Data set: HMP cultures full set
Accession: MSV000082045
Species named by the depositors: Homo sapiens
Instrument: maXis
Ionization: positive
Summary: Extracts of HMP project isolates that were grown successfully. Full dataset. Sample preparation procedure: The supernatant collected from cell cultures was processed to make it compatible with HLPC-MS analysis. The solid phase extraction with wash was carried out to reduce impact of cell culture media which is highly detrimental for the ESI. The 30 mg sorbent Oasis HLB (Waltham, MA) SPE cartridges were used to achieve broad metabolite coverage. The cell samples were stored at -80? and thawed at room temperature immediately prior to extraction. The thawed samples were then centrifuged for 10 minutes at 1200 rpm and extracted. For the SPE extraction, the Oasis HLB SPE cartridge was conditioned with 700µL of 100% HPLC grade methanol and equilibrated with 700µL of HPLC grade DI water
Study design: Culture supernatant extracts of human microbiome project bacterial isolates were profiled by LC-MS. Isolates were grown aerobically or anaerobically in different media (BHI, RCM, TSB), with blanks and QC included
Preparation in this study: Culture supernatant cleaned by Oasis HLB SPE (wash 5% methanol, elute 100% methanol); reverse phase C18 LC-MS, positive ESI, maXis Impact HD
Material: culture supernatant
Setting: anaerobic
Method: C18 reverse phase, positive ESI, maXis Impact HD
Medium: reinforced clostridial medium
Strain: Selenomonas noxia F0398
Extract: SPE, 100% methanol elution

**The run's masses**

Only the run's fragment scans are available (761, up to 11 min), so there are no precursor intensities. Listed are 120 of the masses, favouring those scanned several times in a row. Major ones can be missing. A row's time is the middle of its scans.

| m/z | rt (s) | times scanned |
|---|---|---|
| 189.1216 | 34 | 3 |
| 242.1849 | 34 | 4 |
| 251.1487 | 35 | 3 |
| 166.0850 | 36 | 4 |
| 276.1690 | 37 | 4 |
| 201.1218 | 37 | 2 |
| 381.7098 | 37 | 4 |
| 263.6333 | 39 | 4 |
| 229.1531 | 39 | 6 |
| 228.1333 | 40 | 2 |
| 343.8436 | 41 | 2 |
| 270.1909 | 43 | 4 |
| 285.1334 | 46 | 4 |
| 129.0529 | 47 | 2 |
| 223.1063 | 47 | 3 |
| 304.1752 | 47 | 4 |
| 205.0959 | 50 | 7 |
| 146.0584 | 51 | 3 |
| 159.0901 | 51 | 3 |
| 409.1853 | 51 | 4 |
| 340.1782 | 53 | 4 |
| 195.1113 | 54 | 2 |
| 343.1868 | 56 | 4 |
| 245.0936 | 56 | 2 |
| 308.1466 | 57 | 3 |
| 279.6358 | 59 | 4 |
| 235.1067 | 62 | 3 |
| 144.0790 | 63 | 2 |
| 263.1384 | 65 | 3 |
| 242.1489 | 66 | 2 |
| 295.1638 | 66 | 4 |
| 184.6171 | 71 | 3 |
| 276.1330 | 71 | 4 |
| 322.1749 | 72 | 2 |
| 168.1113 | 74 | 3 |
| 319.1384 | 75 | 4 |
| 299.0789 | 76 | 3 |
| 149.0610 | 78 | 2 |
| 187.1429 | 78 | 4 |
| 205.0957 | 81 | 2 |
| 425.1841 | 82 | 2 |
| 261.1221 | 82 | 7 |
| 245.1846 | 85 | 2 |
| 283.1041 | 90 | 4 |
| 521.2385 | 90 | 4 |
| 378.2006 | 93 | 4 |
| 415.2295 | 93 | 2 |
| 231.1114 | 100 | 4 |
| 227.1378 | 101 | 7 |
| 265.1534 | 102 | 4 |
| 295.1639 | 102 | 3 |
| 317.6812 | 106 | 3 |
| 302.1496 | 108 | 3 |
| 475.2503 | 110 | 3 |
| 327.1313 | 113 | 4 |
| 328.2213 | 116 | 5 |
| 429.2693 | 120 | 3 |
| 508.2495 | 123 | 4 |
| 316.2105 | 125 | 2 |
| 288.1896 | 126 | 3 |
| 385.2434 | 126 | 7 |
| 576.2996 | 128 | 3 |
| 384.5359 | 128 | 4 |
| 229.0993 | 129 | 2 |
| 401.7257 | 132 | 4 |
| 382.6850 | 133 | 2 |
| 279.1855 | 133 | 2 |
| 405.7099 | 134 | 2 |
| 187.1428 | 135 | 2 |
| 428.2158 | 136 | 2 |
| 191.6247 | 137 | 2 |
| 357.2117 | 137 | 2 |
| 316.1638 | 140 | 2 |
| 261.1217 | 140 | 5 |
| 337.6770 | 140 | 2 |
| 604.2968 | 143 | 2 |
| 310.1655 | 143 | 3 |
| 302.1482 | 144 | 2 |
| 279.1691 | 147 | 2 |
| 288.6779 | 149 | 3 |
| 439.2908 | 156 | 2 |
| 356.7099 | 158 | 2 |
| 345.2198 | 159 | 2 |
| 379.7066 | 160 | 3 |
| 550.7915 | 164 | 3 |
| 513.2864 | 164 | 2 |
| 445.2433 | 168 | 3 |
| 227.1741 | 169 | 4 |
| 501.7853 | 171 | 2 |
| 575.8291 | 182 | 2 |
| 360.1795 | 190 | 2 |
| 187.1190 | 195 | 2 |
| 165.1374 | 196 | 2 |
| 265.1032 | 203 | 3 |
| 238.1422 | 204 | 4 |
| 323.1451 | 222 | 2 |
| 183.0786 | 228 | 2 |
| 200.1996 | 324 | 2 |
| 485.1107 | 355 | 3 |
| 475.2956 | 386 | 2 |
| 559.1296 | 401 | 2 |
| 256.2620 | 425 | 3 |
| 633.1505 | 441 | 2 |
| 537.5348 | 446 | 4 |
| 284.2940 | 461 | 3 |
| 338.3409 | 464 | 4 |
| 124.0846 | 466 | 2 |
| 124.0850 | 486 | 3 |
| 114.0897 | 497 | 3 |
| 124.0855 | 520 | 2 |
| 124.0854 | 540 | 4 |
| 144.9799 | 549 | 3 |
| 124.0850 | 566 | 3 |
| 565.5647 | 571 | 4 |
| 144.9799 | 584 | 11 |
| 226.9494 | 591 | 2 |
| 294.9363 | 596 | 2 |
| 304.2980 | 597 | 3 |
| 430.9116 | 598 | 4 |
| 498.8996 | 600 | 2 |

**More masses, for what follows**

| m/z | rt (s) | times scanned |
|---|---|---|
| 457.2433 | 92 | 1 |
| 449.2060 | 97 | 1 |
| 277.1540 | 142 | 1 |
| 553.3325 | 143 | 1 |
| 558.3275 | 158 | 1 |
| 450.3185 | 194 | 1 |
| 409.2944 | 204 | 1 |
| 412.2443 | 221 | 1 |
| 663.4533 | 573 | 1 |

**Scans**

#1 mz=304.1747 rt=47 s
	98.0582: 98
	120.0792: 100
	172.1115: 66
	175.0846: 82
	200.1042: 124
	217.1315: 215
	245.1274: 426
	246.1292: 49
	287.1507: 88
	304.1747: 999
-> [M+H]+ of C15H21N5O2; probably N=C(N)NCCCC1NC(=O)C(Cc2ccccc2)NC1=O or a near isomer. Estimated probability 0.78. Class: Carboxylic acids and derivatives.
Peak formulas, by exact mass: 120.0792: C8H10N+ (C7H12N4O2 lost); 172.1115: C12H14N+ (C3H8N4O2 lost); 175.0846: C8H9N5+•; 200.1042: C11H12N4+•; 245.1274: C14H17N2O2+ (CH5N3 lost); 287.1507: C15H19N4O2+ (NH3 lost); 304.1747: precursor

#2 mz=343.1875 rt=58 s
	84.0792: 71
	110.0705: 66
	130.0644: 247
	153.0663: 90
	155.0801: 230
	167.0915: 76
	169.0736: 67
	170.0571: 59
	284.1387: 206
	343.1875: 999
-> [M+H]+ of C17H22N6O2; a weak lead is NC(N)=NCCCC1NC(=O)C(Cc2c[nH]c3ccccc23)NC1=O or something close to it. Estimated probability 0.57. Class: Indoles and derivatives. A better scan would help confirm this.
Peak formulas, by exact mass: 110.0705: C5H8N3+; 130.0644: C9H8N+; 153.0663: C7H9N2O2+ (C10H14N4 lost); 155.0801: C7H11N2O2+ (C10H12N4 lost); 167.0915: C7H11N4O+ (C10H12N2O lost); 170.0571: C9H6N4+•; 284.1387: C16H18N3O2+ (CH5N3 lost); 343.1875: precursor

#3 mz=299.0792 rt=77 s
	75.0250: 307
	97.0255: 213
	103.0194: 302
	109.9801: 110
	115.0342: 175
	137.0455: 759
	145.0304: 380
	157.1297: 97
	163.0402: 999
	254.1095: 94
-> [M+H]+ of C11H14N4O4S; probably 5'-Methylthioinosine, CSCC1OC(n2cnc3c(=O)[nH]cnc32)C(O)C1O or a near isomer. Estimated probability 0.75. Class: 5'-deoxyribonucleosides.
Peak formulas, by exact mass: 75.0250: C3H7S+; 109.9801: C3N3S+ (C8H15NO4 lost); 137.0455: C5H5N4O+ (C6H10O3S lost); 145.0304: C6H9O2S+ (C5H6N4O2 lost)
Ranked candidates for C11H14N4O4S [M+H]+: 0.43 5'-Methylthioinosine, CSCC1OC(n2cnc3c(=O)[nH]cnc32)C(O)C1O; 0.10 CSC1OC(Cn2cnc3c(=O)[nH]cnc32)C(O)C1O; 0.05 CSC1C(O)C(CO)OC1n1cnc2c(=O)[nH]cnc21; 0.42 not listed

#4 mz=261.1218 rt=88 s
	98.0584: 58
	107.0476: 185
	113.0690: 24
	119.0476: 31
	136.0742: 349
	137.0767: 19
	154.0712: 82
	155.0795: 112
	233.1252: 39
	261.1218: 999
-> Putatively cyclo(tyrosyl-prolyl) (C14H16N2O3, [M+H]+): O=C1C(Cc2ccc(O)cc2)N=C(O)C2CCCN12. Class: Organic acids and derivatives > Carboxylic acids and derivatives.
Peak formulas, by exact mass: 107.0476: C7H7O+ hydroxybenzyl; 119.0476: C8H7O+ (C6H10N2O2 lost); 136.0742: C8H10NO+ tyrosine immonium; 261.1218: precursor

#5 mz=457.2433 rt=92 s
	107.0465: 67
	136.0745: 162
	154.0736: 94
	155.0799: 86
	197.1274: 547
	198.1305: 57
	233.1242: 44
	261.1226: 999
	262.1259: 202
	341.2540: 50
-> [M+H]+ of C24H32N4O5; a weak lead is Mabetailiamide, CC(C)C1NC(=O)C2CCCN2C(=O)C(Cc2ccc(O)cc2)NC(=O)C2CCCN2C1=O or something close to it. Estimated probability 0.58. Class: Carboxylic acids and derivatives.
Peak formulas, by exact mass: 136.0745: C8H10NO+; 155.0799: C7H11N2O2+; 197.1274: C10H17N2O2+; 233.1242: C8H17N4O4+; 261.1226: C14H17N2O3+ (C10H16N2O2 lost)

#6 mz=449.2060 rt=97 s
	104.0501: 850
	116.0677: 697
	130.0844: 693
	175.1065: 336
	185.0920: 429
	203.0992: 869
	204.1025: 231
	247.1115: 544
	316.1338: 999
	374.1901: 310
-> [M+H]+ of C18H32N4O7S; a weak lead is CSCCC(NC(=O)C(NC(=O)C(N)C(C)O)C(C)O)C(=O)N1CCCC1C(=O)O or something close to it. Estimated probability 0.51.
Peak formulas, by exact mass: 104.0501: C7H6N+; 175.1065: C7H15N2O3+; 185.0920: C8H13N2O3+; 247.1115: C10H19N2O3S+; 374.1901: C16H28N3O7+ (C2H5NS lost)

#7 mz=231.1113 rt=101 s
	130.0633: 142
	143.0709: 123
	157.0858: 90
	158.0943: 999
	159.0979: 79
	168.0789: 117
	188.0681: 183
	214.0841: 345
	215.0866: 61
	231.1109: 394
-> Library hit: Tetrahydroharman-3-carboxylic acid; C13H14N2O2; [M+H]+; CC1NC(C(=O)O)Cc2c1[nH]c1ccccc21. Class: Alkaloids and derivatives / Harmala alkaloids.
Peak formulas, by exact mass: 214.0841: C13H12NO2+ (NH3 lost); 231.1109: precursor

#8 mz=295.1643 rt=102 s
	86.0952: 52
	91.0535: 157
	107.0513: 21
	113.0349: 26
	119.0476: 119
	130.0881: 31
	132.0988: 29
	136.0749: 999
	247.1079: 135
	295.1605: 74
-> Tentative: H-Tyr-Leu-OH (C15H22N2O4, [M+H]+), CC(C)CC(NC(=O)C(N)Cc1ccc(O)cc1)C(=O)O, or a close isomer. Alternative with the same formula: H-Tyr-Ile-OH (CCC(C)C(NC(=O)C(N)Cc1ccc(O)cc1)C(=O)O). Compound class: Organic acids and derivatives / Carboxylic acids and derivatives.
Peak formulas, by exact mass: 86.0952: C5H12N+; 91.0535: C7H7+; 119.0476: C8H7O+ (C7H16N2O3 lost); 136.0749: C8H10NO+ (C7H13NO3 lost)

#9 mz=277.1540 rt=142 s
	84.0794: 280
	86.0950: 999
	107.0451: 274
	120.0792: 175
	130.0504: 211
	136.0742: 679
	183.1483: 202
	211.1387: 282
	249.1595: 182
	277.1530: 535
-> [M+H]+ of C15H20N2O3; a weak lead is Cyclo(Tyr-Leu), CC(C)CC1NC(=O)C(Cc2ccc(O)cc2)NC1=O or something close to it. Estimated probability 0.66.
Peak formulas, by exact mass: 84.0794: C5H10N+ (C10H11NO3 lost); 86.0950: C5H12N+ (C10H9NO3 lost); 107.0451: C2H7N2O3+ (C13H14 lost); 120.0792: C8H10N+ (C7H11NO3 lost); 130.0504: C5H8NO3+ (C10H13N lost); 136.0742: C8H10NO+ (C7H11NO2 lost); 249.1595: C14H21N2O2+ (CO lost); 277.1530: precursor
Ranked candidates for C15H20N2O3 [M+H]+: 0.42 Cyclo(Tyr-Leu), CC(C)CC1NC(=O)C(Cc2ccc(O)cc2)NC1=O; 0.11 CCC(C)C1NC(=O)C(Cc2ccc(O)cc2)NC1=O; 0.47 not listed

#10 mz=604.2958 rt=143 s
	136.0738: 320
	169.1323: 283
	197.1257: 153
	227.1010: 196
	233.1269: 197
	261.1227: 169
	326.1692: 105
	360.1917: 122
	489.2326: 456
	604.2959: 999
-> [M+H]+ of C29H41N5O9; probably beta-casochemotide-1, CC(C)C(NC(=O)C1CCCN1C(=O)C(N)Cc1ccc(O)cc1)C(=O)NC(CCC(=O)O)C(=O)N1CCCC1C(=O)O or a near isomer. Estimated probability 0.76. Class: Polypeptides.
Peak formulas, by exact mass: 169.1323: C9H17N2O+; 197.1257: C8H15N5O+•; 227.1010: C10H15N2O4+; 233.1269: C13H17N2O2+; 261.1227: C14H17N2O3+; 326.1692: C15H24N3O5+; 360.1917: C19H26N3O4+; 489.2326: C24H33N4O7+ (C5H9NO2 lost); 604.2959: precursor

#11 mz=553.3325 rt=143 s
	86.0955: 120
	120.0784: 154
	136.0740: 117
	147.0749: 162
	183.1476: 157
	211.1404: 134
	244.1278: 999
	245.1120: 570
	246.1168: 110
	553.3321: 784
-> [M+H]+ of C26H44N6O7; a weak lead is CC(C)CC(N)C(=O)N1CCCC1C(=O)NC(C(=O)N1CCCC1C(=O)NC(CCC(N)=O)C(=O)O)C(C)C or something close to it. Estimated probability 0.58.
Peak formulas, by exact mass: 86.0955: C5H12N+; 136.0740: C6H8N4+•; 183.1476: C10H19N2O+; 211.1404: C6H19N4O4+; 244.1278: C10H18N3O4+; 553.3321: precursor

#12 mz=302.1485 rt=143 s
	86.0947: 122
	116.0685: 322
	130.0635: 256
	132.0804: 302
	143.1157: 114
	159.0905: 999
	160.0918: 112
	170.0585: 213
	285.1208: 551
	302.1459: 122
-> [M+H]+ of C16H19N3O3; probably trp-pro, NC(Cc1c[nH]c2ccccc12)C(=O)N1CCCC1C(=O)O or a near isomer. Estimated probability 0.88. Class: Carboxylic acids and derivatives.
Peak formulas, by exact mass: 130.0635: C9H8N+ (C7H12N2O3 lost); 132.0804: C9H10N+ (C7H10N2O3 lost); 159.0905: C10H11N2+ (C6H9NO3 lost); 170.0585: C11H8NO+ (C5H12N2O2 lost); 285.1208: C16H17N2O3+ (NH3 lost); 302.1459: precursor

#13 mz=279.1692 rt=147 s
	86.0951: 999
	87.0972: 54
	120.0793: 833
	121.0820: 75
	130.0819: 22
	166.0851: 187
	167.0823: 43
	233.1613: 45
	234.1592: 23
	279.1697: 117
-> [M+H]+ of C15H22N2O3; probably H-Ile-Phe, CCC(C)C(N)C(=O)NC(Cc1ccccc1)C(=O)O or a near isomer. Estimated probability 0.73. Class: Carboxylic acids and derivatives.
Peak formulas, by exact mass: 86.0951: C5H12N+ (C10H11NO3 lost); 120.0793: C8H10N+ (C7H13NO3 lost); 166.0851: C9H12NO2+ (C6H11NO lost); 279.1697: precursor
Ranked candidates for C15H22N2O3 [M+H]+: 0.35 H-Ile-Phe, CCC(C)C(N)C(=O)NC(Cc1ccccc1)C(=O)O; 0.22 H-Leu-Phe-OH, CC(C)CC(N)C(=O)NC(Cc1ccccc1)C(=O)O; 0.43 not listed

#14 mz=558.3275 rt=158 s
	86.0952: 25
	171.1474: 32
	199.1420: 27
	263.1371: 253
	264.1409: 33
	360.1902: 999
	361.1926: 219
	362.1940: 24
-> [M+H]+ of C29H43N5O6; probably CC(C)C(N)C(=O)NC(C(=O)N1CCCC1C(=O)N1CCCC1C(=O)NC(Cc1ccccc1)C(=O)O)C(C)C or a near isomer. Estimated probability 0.78. Class: Polypeptides.
Peak formulas, by exact mass: 263.1371: C14H19N2O3+; 360.1902: C19H26N3O4+ (C10H18N2O2 lost)

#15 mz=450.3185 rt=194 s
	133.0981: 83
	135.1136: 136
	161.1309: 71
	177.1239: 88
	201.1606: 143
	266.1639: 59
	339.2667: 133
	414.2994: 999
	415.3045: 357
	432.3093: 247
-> [M+H]+ of C26H43NO5: Glycoursodeoxycholic acid, CC(CCC(=O)NCC(=O)O)C1CCC2C3C(O)CC4CC(O)CCC4(C)C3CCC12C, or an isomer much like it. Estimated probability 0.90. Class: Steroids and steroid derivatives.
Peak formulas, by exact mass: 161.1309: C12H17+; 339.2667: C24H35O+; 414.2994: C26H40NO3+ (2 H2O lost); 432.3093: C26H42NO4+ (H2O lost)

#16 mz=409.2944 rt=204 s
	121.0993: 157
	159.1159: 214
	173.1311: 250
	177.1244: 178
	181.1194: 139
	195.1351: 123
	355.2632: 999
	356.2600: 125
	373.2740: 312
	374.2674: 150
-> [M+H]+ of C24H40O5; a weak lead is Muricholic acid, CC(CCC(=O)O)C1CCC2C3C(O)C(O)C4CC(O)CCC4(C)C3CCC12C or something close to it. Estimated probability 0.56. Class: Steroids and steroid derivatives.
Peak formulas, by exact mass: 159.1159: C12H15+; 173.1311: C13H17+; 355.2632: C24H35O2+ (3 H2O lost); 373.2740: C24H37O3+ (2 H2O lost)
Ranked candidates for C24H40O5 [M+H]+: 0.08 Muricholic acid, CC(CCC(=O)O)C1CCC2C3C(O)C(O)C4CC(O)CCC4(C)C3CCC12C; 0.05 1,3,12-Trihydroxycholan-24-oic acid, CC(CCC(=O)O)C1CCC2C3CCC4CC(O)CC(O)C4(C)C3CC(O)C12C; 0.87 not listed

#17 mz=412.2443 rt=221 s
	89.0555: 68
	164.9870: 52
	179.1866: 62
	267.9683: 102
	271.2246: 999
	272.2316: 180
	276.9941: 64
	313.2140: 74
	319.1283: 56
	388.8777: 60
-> Fragments are those of a lysophosphatidylethanolamine. Mass fits LPE 13:0, C18H38NO7P, as [M+H]+. Branching and the place of the chain on the backbone are not determined.
Peak formulas, by exact mass: 271.2246: C16H31O3+ (C2H8NO4P lost); 313.2140: C14H34O5P+ (C4H5NO2 lost)

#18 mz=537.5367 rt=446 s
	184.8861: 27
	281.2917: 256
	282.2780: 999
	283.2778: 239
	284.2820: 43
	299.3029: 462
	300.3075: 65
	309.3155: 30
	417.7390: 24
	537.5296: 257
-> [M+H]+ of C34H68N2O2; a weak lead is N-[2-(hexadecanoylamino)ethyl]hexadecanamide, CCCCCCCCCCCCCCCC(=O)NCCNC(=O)CCCCCCCCCCCCCCC or something close to it. Estimated probability 0.67. Class: Fatty Acyls.
Peak formulas, by exact mass: 282.2780: C18H36NO+; 299.3029: C18H39N2O+; 537.5296: precursor

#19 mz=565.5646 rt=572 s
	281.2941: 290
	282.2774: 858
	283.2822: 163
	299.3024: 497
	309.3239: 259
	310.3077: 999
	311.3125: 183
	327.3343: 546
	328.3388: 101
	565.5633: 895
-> [M+H]+ of C36H72N2O2; probably N-[2-(hexadecanoylamino)ethyl]octadecanamide, CCCCCCCCCCCCCCCCCC(=O)NCCNC(=O)CCCCCCCCCCCCCCC or a near isomer. Estimated probability 0.73. Class: Fatty Acyls.
Peak formulas, by exact mass: 281.2941: C18H37N2+; 282.2774: C18H36NO+; 309.3239: C20H41N2+; 310.3077: C20H40NO+; 327.3343: C20H43N2O+; 565.5633: precursor

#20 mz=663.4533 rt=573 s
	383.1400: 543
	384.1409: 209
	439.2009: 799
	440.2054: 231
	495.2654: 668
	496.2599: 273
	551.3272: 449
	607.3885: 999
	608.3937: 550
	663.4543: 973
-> Formula C42H63O4P, ion [M+H]+. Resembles Tris(2,4-di-tert-butylphenyl)phosphate (CC(C)(C)c1ccc(OP(=O)(Oc2ccc(C(C)(C)C)cc2C(C)(C)C)Oc2ccc(C(C)(C)C)cc2C(C)(C)C)c(C(C)(C)C)c1) but not peak for peak; possibly an isomer. Class: Organic acids and derivatives > Organic phosphoric acids and derivatives.
Peak formulas, by exact mass: 383.1400: C22H24O4P+; 439.2009: C26H32O4P+; 495.2654: C30H40O4P+ (C12H24 lost); 551.3272: C34H48O4P+ (C8H16 lost); 607.3885: C38H56O4P+ (C4H8 lost); 608.3937: C38H57O4P+•; 663.4543: precursor

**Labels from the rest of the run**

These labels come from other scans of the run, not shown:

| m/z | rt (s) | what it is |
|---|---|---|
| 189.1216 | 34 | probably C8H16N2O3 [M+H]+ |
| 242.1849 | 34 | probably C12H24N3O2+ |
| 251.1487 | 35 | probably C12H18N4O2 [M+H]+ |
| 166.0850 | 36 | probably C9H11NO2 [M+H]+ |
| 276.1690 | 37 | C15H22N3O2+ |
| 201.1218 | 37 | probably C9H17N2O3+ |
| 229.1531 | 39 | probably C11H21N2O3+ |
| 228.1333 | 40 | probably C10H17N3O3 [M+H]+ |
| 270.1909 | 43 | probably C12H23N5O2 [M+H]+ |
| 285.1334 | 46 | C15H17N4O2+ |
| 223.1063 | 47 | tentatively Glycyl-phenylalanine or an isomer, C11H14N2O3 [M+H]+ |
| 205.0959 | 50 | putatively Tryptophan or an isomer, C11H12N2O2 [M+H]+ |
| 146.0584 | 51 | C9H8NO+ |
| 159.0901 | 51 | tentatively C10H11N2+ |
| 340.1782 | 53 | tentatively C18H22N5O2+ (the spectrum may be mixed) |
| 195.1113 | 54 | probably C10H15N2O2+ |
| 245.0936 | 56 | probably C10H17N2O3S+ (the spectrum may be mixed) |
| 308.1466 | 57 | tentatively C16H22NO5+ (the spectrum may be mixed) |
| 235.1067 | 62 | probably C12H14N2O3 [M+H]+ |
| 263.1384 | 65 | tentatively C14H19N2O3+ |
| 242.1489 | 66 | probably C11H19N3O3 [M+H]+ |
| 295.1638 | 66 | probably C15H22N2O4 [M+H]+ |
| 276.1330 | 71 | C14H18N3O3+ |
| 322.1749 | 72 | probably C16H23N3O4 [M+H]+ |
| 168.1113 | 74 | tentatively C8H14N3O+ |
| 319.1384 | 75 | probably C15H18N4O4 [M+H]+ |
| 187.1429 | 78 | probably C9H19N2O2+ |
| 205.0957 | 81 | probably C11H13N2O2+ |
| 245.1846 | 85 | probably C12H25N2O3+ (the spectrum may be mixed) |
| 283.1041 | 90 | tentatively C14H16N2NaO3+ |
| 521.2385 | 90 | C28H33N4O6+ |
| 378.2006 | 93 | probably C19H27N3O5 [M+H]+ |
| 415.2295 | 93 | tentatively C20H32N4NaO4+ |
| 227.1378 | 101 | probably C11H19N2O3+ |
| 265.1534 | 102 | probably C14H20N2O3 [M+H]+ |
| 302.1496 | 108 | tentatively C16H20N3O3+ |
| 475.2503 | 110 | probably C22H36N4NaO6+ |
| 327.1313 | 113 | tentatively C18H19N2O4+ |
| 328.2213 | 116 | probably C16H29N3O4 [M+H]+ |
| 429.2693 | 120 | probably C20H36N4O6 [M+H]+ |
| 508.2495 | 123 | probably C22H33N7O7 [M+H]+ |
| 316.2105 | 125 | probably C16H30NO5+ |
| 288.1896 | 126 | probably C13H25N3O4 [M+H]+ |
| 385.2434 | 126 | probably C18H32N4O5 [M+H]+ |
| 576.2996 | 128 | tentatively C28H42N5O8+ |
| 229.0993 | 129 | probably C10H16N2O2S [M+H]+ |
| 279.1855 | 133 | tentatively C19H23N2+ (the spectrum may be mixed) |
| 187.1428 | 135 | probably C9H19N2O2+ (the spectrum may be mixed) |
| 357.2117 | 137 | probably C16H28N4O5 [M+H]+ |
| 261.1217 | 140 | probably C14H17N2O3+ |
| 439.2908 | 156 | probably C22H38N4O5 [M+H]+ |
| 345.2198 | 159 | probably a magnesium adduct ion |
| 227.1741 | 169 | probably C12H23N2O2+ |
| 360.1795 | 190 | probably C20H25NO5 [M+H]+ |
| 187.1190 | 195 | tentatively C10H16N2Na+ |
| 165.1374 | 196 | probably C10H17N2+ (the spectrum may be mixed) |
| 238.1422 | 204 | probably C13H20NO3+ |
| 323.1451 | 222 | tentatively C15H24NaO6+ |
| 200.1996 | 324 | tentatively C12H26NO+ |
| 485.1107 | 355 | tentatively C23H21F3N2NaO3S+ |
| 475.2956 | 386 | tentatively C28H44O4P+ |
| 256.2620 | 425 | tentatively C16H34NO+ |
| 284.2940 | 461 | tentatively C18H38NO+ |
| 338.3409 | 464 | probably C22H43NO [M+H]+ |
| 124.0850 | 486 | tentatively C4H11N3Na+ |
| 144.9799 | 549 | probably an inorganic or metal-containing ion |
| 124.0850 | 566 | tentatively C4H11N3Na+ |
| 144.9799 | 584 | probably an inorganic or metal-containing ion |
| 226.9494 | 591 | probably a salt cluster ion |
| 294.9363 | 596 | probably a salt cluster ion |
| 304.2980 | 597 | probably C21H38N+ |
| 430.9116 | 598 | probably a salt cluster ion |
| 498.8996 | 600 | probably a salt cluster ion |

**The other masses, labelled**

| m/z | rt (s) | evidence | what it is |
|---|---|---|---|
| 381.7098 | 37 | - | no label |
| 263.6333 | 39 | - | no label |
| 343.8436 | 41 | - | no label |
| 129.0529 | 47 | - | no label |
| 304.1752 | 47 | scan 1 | likely N=C(N)NCCCC1NC(=O)C(Cc2ccccc2)NC1=O or an isomer, C15H21N5O2 [M+H]+ |
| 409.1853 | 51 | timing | probably [2M+H]+ of the molecule that gives 205.0959 (putatively Tryptophan or an isomer) |
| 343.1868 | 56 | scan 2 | tentatively NC(N)=NCCCC1NC(=O)C(Cc2c[nH]c3ccccc23)NC1=O or an isomer, C17H22N6O2 [M+H]+ |
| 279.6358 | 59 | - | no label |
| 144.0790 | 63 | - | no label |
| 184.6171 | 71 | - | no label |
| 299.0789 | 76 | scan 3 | likely 5'-Methylthioinosine or an isomer, C11H14N4O4S [M+H]+ |
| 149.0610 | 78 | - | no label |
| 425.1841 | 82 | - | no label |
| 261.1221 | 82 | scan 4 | putatively cyclo(tyrosyl-prolyl), C14H16N2O3 [M+H]+ |
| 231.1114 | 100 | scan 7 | putatively Tetrahydroharman-3-carboxylic acid, C13H14N2O2 [M+H]+ |
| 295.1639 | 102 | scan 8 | tentatively H-Tyr-Leu-OH or an isomer, C15H22N2O4 [M+H]+ |
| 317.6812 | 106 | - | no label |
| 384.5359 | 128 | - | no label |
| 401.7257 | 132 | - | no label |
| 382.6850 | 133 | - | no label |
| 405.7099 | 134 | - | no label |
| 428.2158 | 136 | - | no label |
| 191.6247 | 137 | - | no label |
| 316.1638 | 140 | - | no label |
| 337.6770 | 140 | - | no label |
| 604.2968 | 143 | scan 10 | likely beta-casochemotide-1 or an isomer, C29H41N5O9 [M+H]+ |
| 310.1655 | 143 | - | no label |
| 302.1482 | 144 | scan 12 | likely trp-pro or an isomer, C16H19N3O3 [M+H]+ |
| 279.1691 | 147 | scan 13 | likely H-Ile-Phe or an isomer, C15H22N2O3 [M+H]+ |
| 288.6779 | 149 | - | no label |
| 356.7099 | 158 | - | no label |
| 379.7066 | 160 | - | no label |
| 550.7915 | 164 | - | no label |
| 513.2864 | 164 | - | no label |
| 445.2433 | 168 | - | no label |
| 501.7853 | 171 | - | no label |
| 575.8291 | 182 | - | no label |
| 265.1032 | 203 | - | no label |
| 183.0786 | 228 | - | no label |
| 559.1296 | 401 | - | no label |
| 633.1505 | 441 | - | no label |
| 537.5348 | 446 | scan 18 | tentatively N-[2-(hexadecanoylamino)ethyl]hexadecanamide or an isomer, C34H68N2O2 [M+H]+, usually a lab contaminant |
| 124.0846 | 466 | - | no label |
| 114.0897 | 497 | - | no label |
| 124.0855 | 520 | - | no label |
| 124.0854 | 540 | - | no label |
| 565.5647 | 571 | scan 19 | likely N-[2-(hexadecanoylamino)ethyl]octadecanamide or an isomer, C36H72N2O2 [M+H]+, usually a lab contaminant |
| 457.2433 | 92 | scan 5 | tentatively Mabetailiamide or an isomer, C24H32N4O5 [M+H]+ |
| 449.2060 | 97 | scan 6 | tentatively CSCCC(NC(=O)C(NC(=O)C(N)C(C)O)C(C)O)C(=O)N1CCCC1C(=O)O or an isomer, C18H32N4O7S [M+H]+ |
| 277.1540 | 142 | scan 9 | tentatively Cyclo(Tyr-Leu) or an isomer, C15H20N2O3 [M+H]+ |
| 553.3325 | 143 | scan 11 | tentatively CC(C)CC(N)C(=O)N1CCCC1C(=O)NC(C(=O)N1CCCC1C(=O)NC(CCC(N)=O)C(=O)O)C(C)C or an isomer, C26H44N6O7 [M+H]+ |
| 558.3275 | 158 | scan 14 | likely CC(C)C(N)C(=O)NC(C(=O)N1CCCC1C(=O)N1CCCC1C(=O)NC(Cc1ccccc1)C(=O)O)C(C)C or an isomer, C29H43N5O6 [M+H]+ |
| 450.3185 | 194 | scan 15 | Glycoursodeoxycholic acid or an isomer, C26H43NO5 [M+H]+ |
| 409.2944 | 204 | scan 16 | tentatively Muricholic acid or an isomer, C24H40O5 [M+H]+ |
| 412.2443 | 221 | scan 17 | LPE 13:0, C18H38NO7P [M+H]+ |
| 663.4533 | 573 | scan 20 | tentatively Tris(2,4-di-tert-butylphenyl)phosphate or an isomer, C42H63O4P [M+H]+, usually a lab contaminant |

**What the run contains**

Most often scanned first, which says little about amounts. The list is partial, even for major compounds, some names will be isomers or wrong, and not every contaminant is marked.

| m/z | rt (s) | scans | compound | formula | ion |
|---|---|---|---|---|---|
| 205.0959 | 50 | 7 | putatively Tryptophan or an isomer | C11H12N2O2 | [M+H]+ |
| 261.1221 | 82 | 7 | putatively cyclo(tyrosyl-prolyl) | C14H16N2O3 | [M+H]+ |
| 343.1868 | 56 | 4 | tentatively NC(N)=NCCCC1NC(=O)C(Cc2c[nH]c3ccccc23)NC1=O or an isomer | C17H22N6O2 | [M+H]+ |
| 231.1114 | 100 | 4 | putatively Tetrahydroharman-3-carboxylic acid | C13H14N2O2 | [M+H]+ |
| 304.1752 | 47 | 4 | likely N=C(N)NCCCC1NC(=O)C(Cc2ccccc2)NC1=O or an isomer | C15H21N5O2 | [M+H]+ |
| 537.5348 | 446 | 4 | tentatively N-[2-(hexadecanoylamino)ethyl]hexadecanamide or an isomer, usually a lab contaminant | C34H68N2O2 | [M+H]+ |
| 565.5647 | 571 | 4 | likely N-[2-(hexadecanoylamino)ethyl]octadecanamide or an isomer, usually a lab contaminant | C36H72N2O2 | [M+H]+ |
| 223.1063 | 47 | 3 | tentatively Glycyl-phenylalanine or an isomer | C11H14N2O3 | [M+H]+ |
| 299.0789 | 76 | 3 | likely 5'-Methylthioinosine or an isomer | C11H14N4O4S | [M+H]+ |
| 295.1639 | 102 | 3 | tentatively H-Tyr-Leu-OH or an isomer | C15H22N2O4 | [M+H]+ |
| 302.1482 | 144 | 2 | likely trp-pro or an isomer | C16H19N3O3 | [M+H]+ |
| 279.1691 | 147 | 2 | likely H-Ile-Phe or an isomer | C15H22N2O3 | [M+H]+ |
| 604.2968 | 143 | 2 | likely beta-casochemotide-1 or an isomer | C29H41N5O9 | [M+H]+ |
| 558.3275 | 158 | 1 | likely CC(C)C(N)C(=O)NC(C(=O)N1CCCC1C(=O)N1CCCC1C(=O)NC(Cc1ccccc1)C(=O)O)C(C)C or an isomer | C29H43N5O6 | [M+H]+ |
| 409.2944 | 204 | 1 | tentatively Muricholic acid or an isomer | C24H40O5 | [M+H]+ |
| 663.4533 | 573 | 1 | tentatively Tris(2,4-di-tert-butylphenyl)phosphate or an isomer, usually a lab contaminant | C42H63O4P | [M+H]+ |
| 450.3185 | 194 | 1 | Glycoursodeoxycholic acid or an isomer | C26H43NO5 | [M+H]+ |
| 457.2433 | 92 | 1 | tentatively Mabetailiamide or an isomer | C24H32N4O5 | [M+H]+ |
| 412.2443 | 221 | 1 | LPE 13:0 | C18H38NO7P | [M+H]+ |
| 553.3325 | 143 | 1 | tentatively CC(C)CC(N)C(=O)N1CCCC1C(=O)NC(C(=O)N1CCCC1C(=O)NC(CCC(N)=O)C(=O)O)C(C)C or an isomer | C26H44N6O7 | [M+H]+ |
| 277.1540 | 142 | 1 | tentatively Cyclo(Tyr-Leu) or an isomer | C15H20N2O3 | [M+H]+ |
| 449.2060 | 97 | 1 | tentatively CSCCC(NC(=O)C(NC(=O)C(N)C(C)O)C(C)O)C(=O)N1CCCC1C(=O)O or an isomer | C18H32N4O7S | [M+H]+ |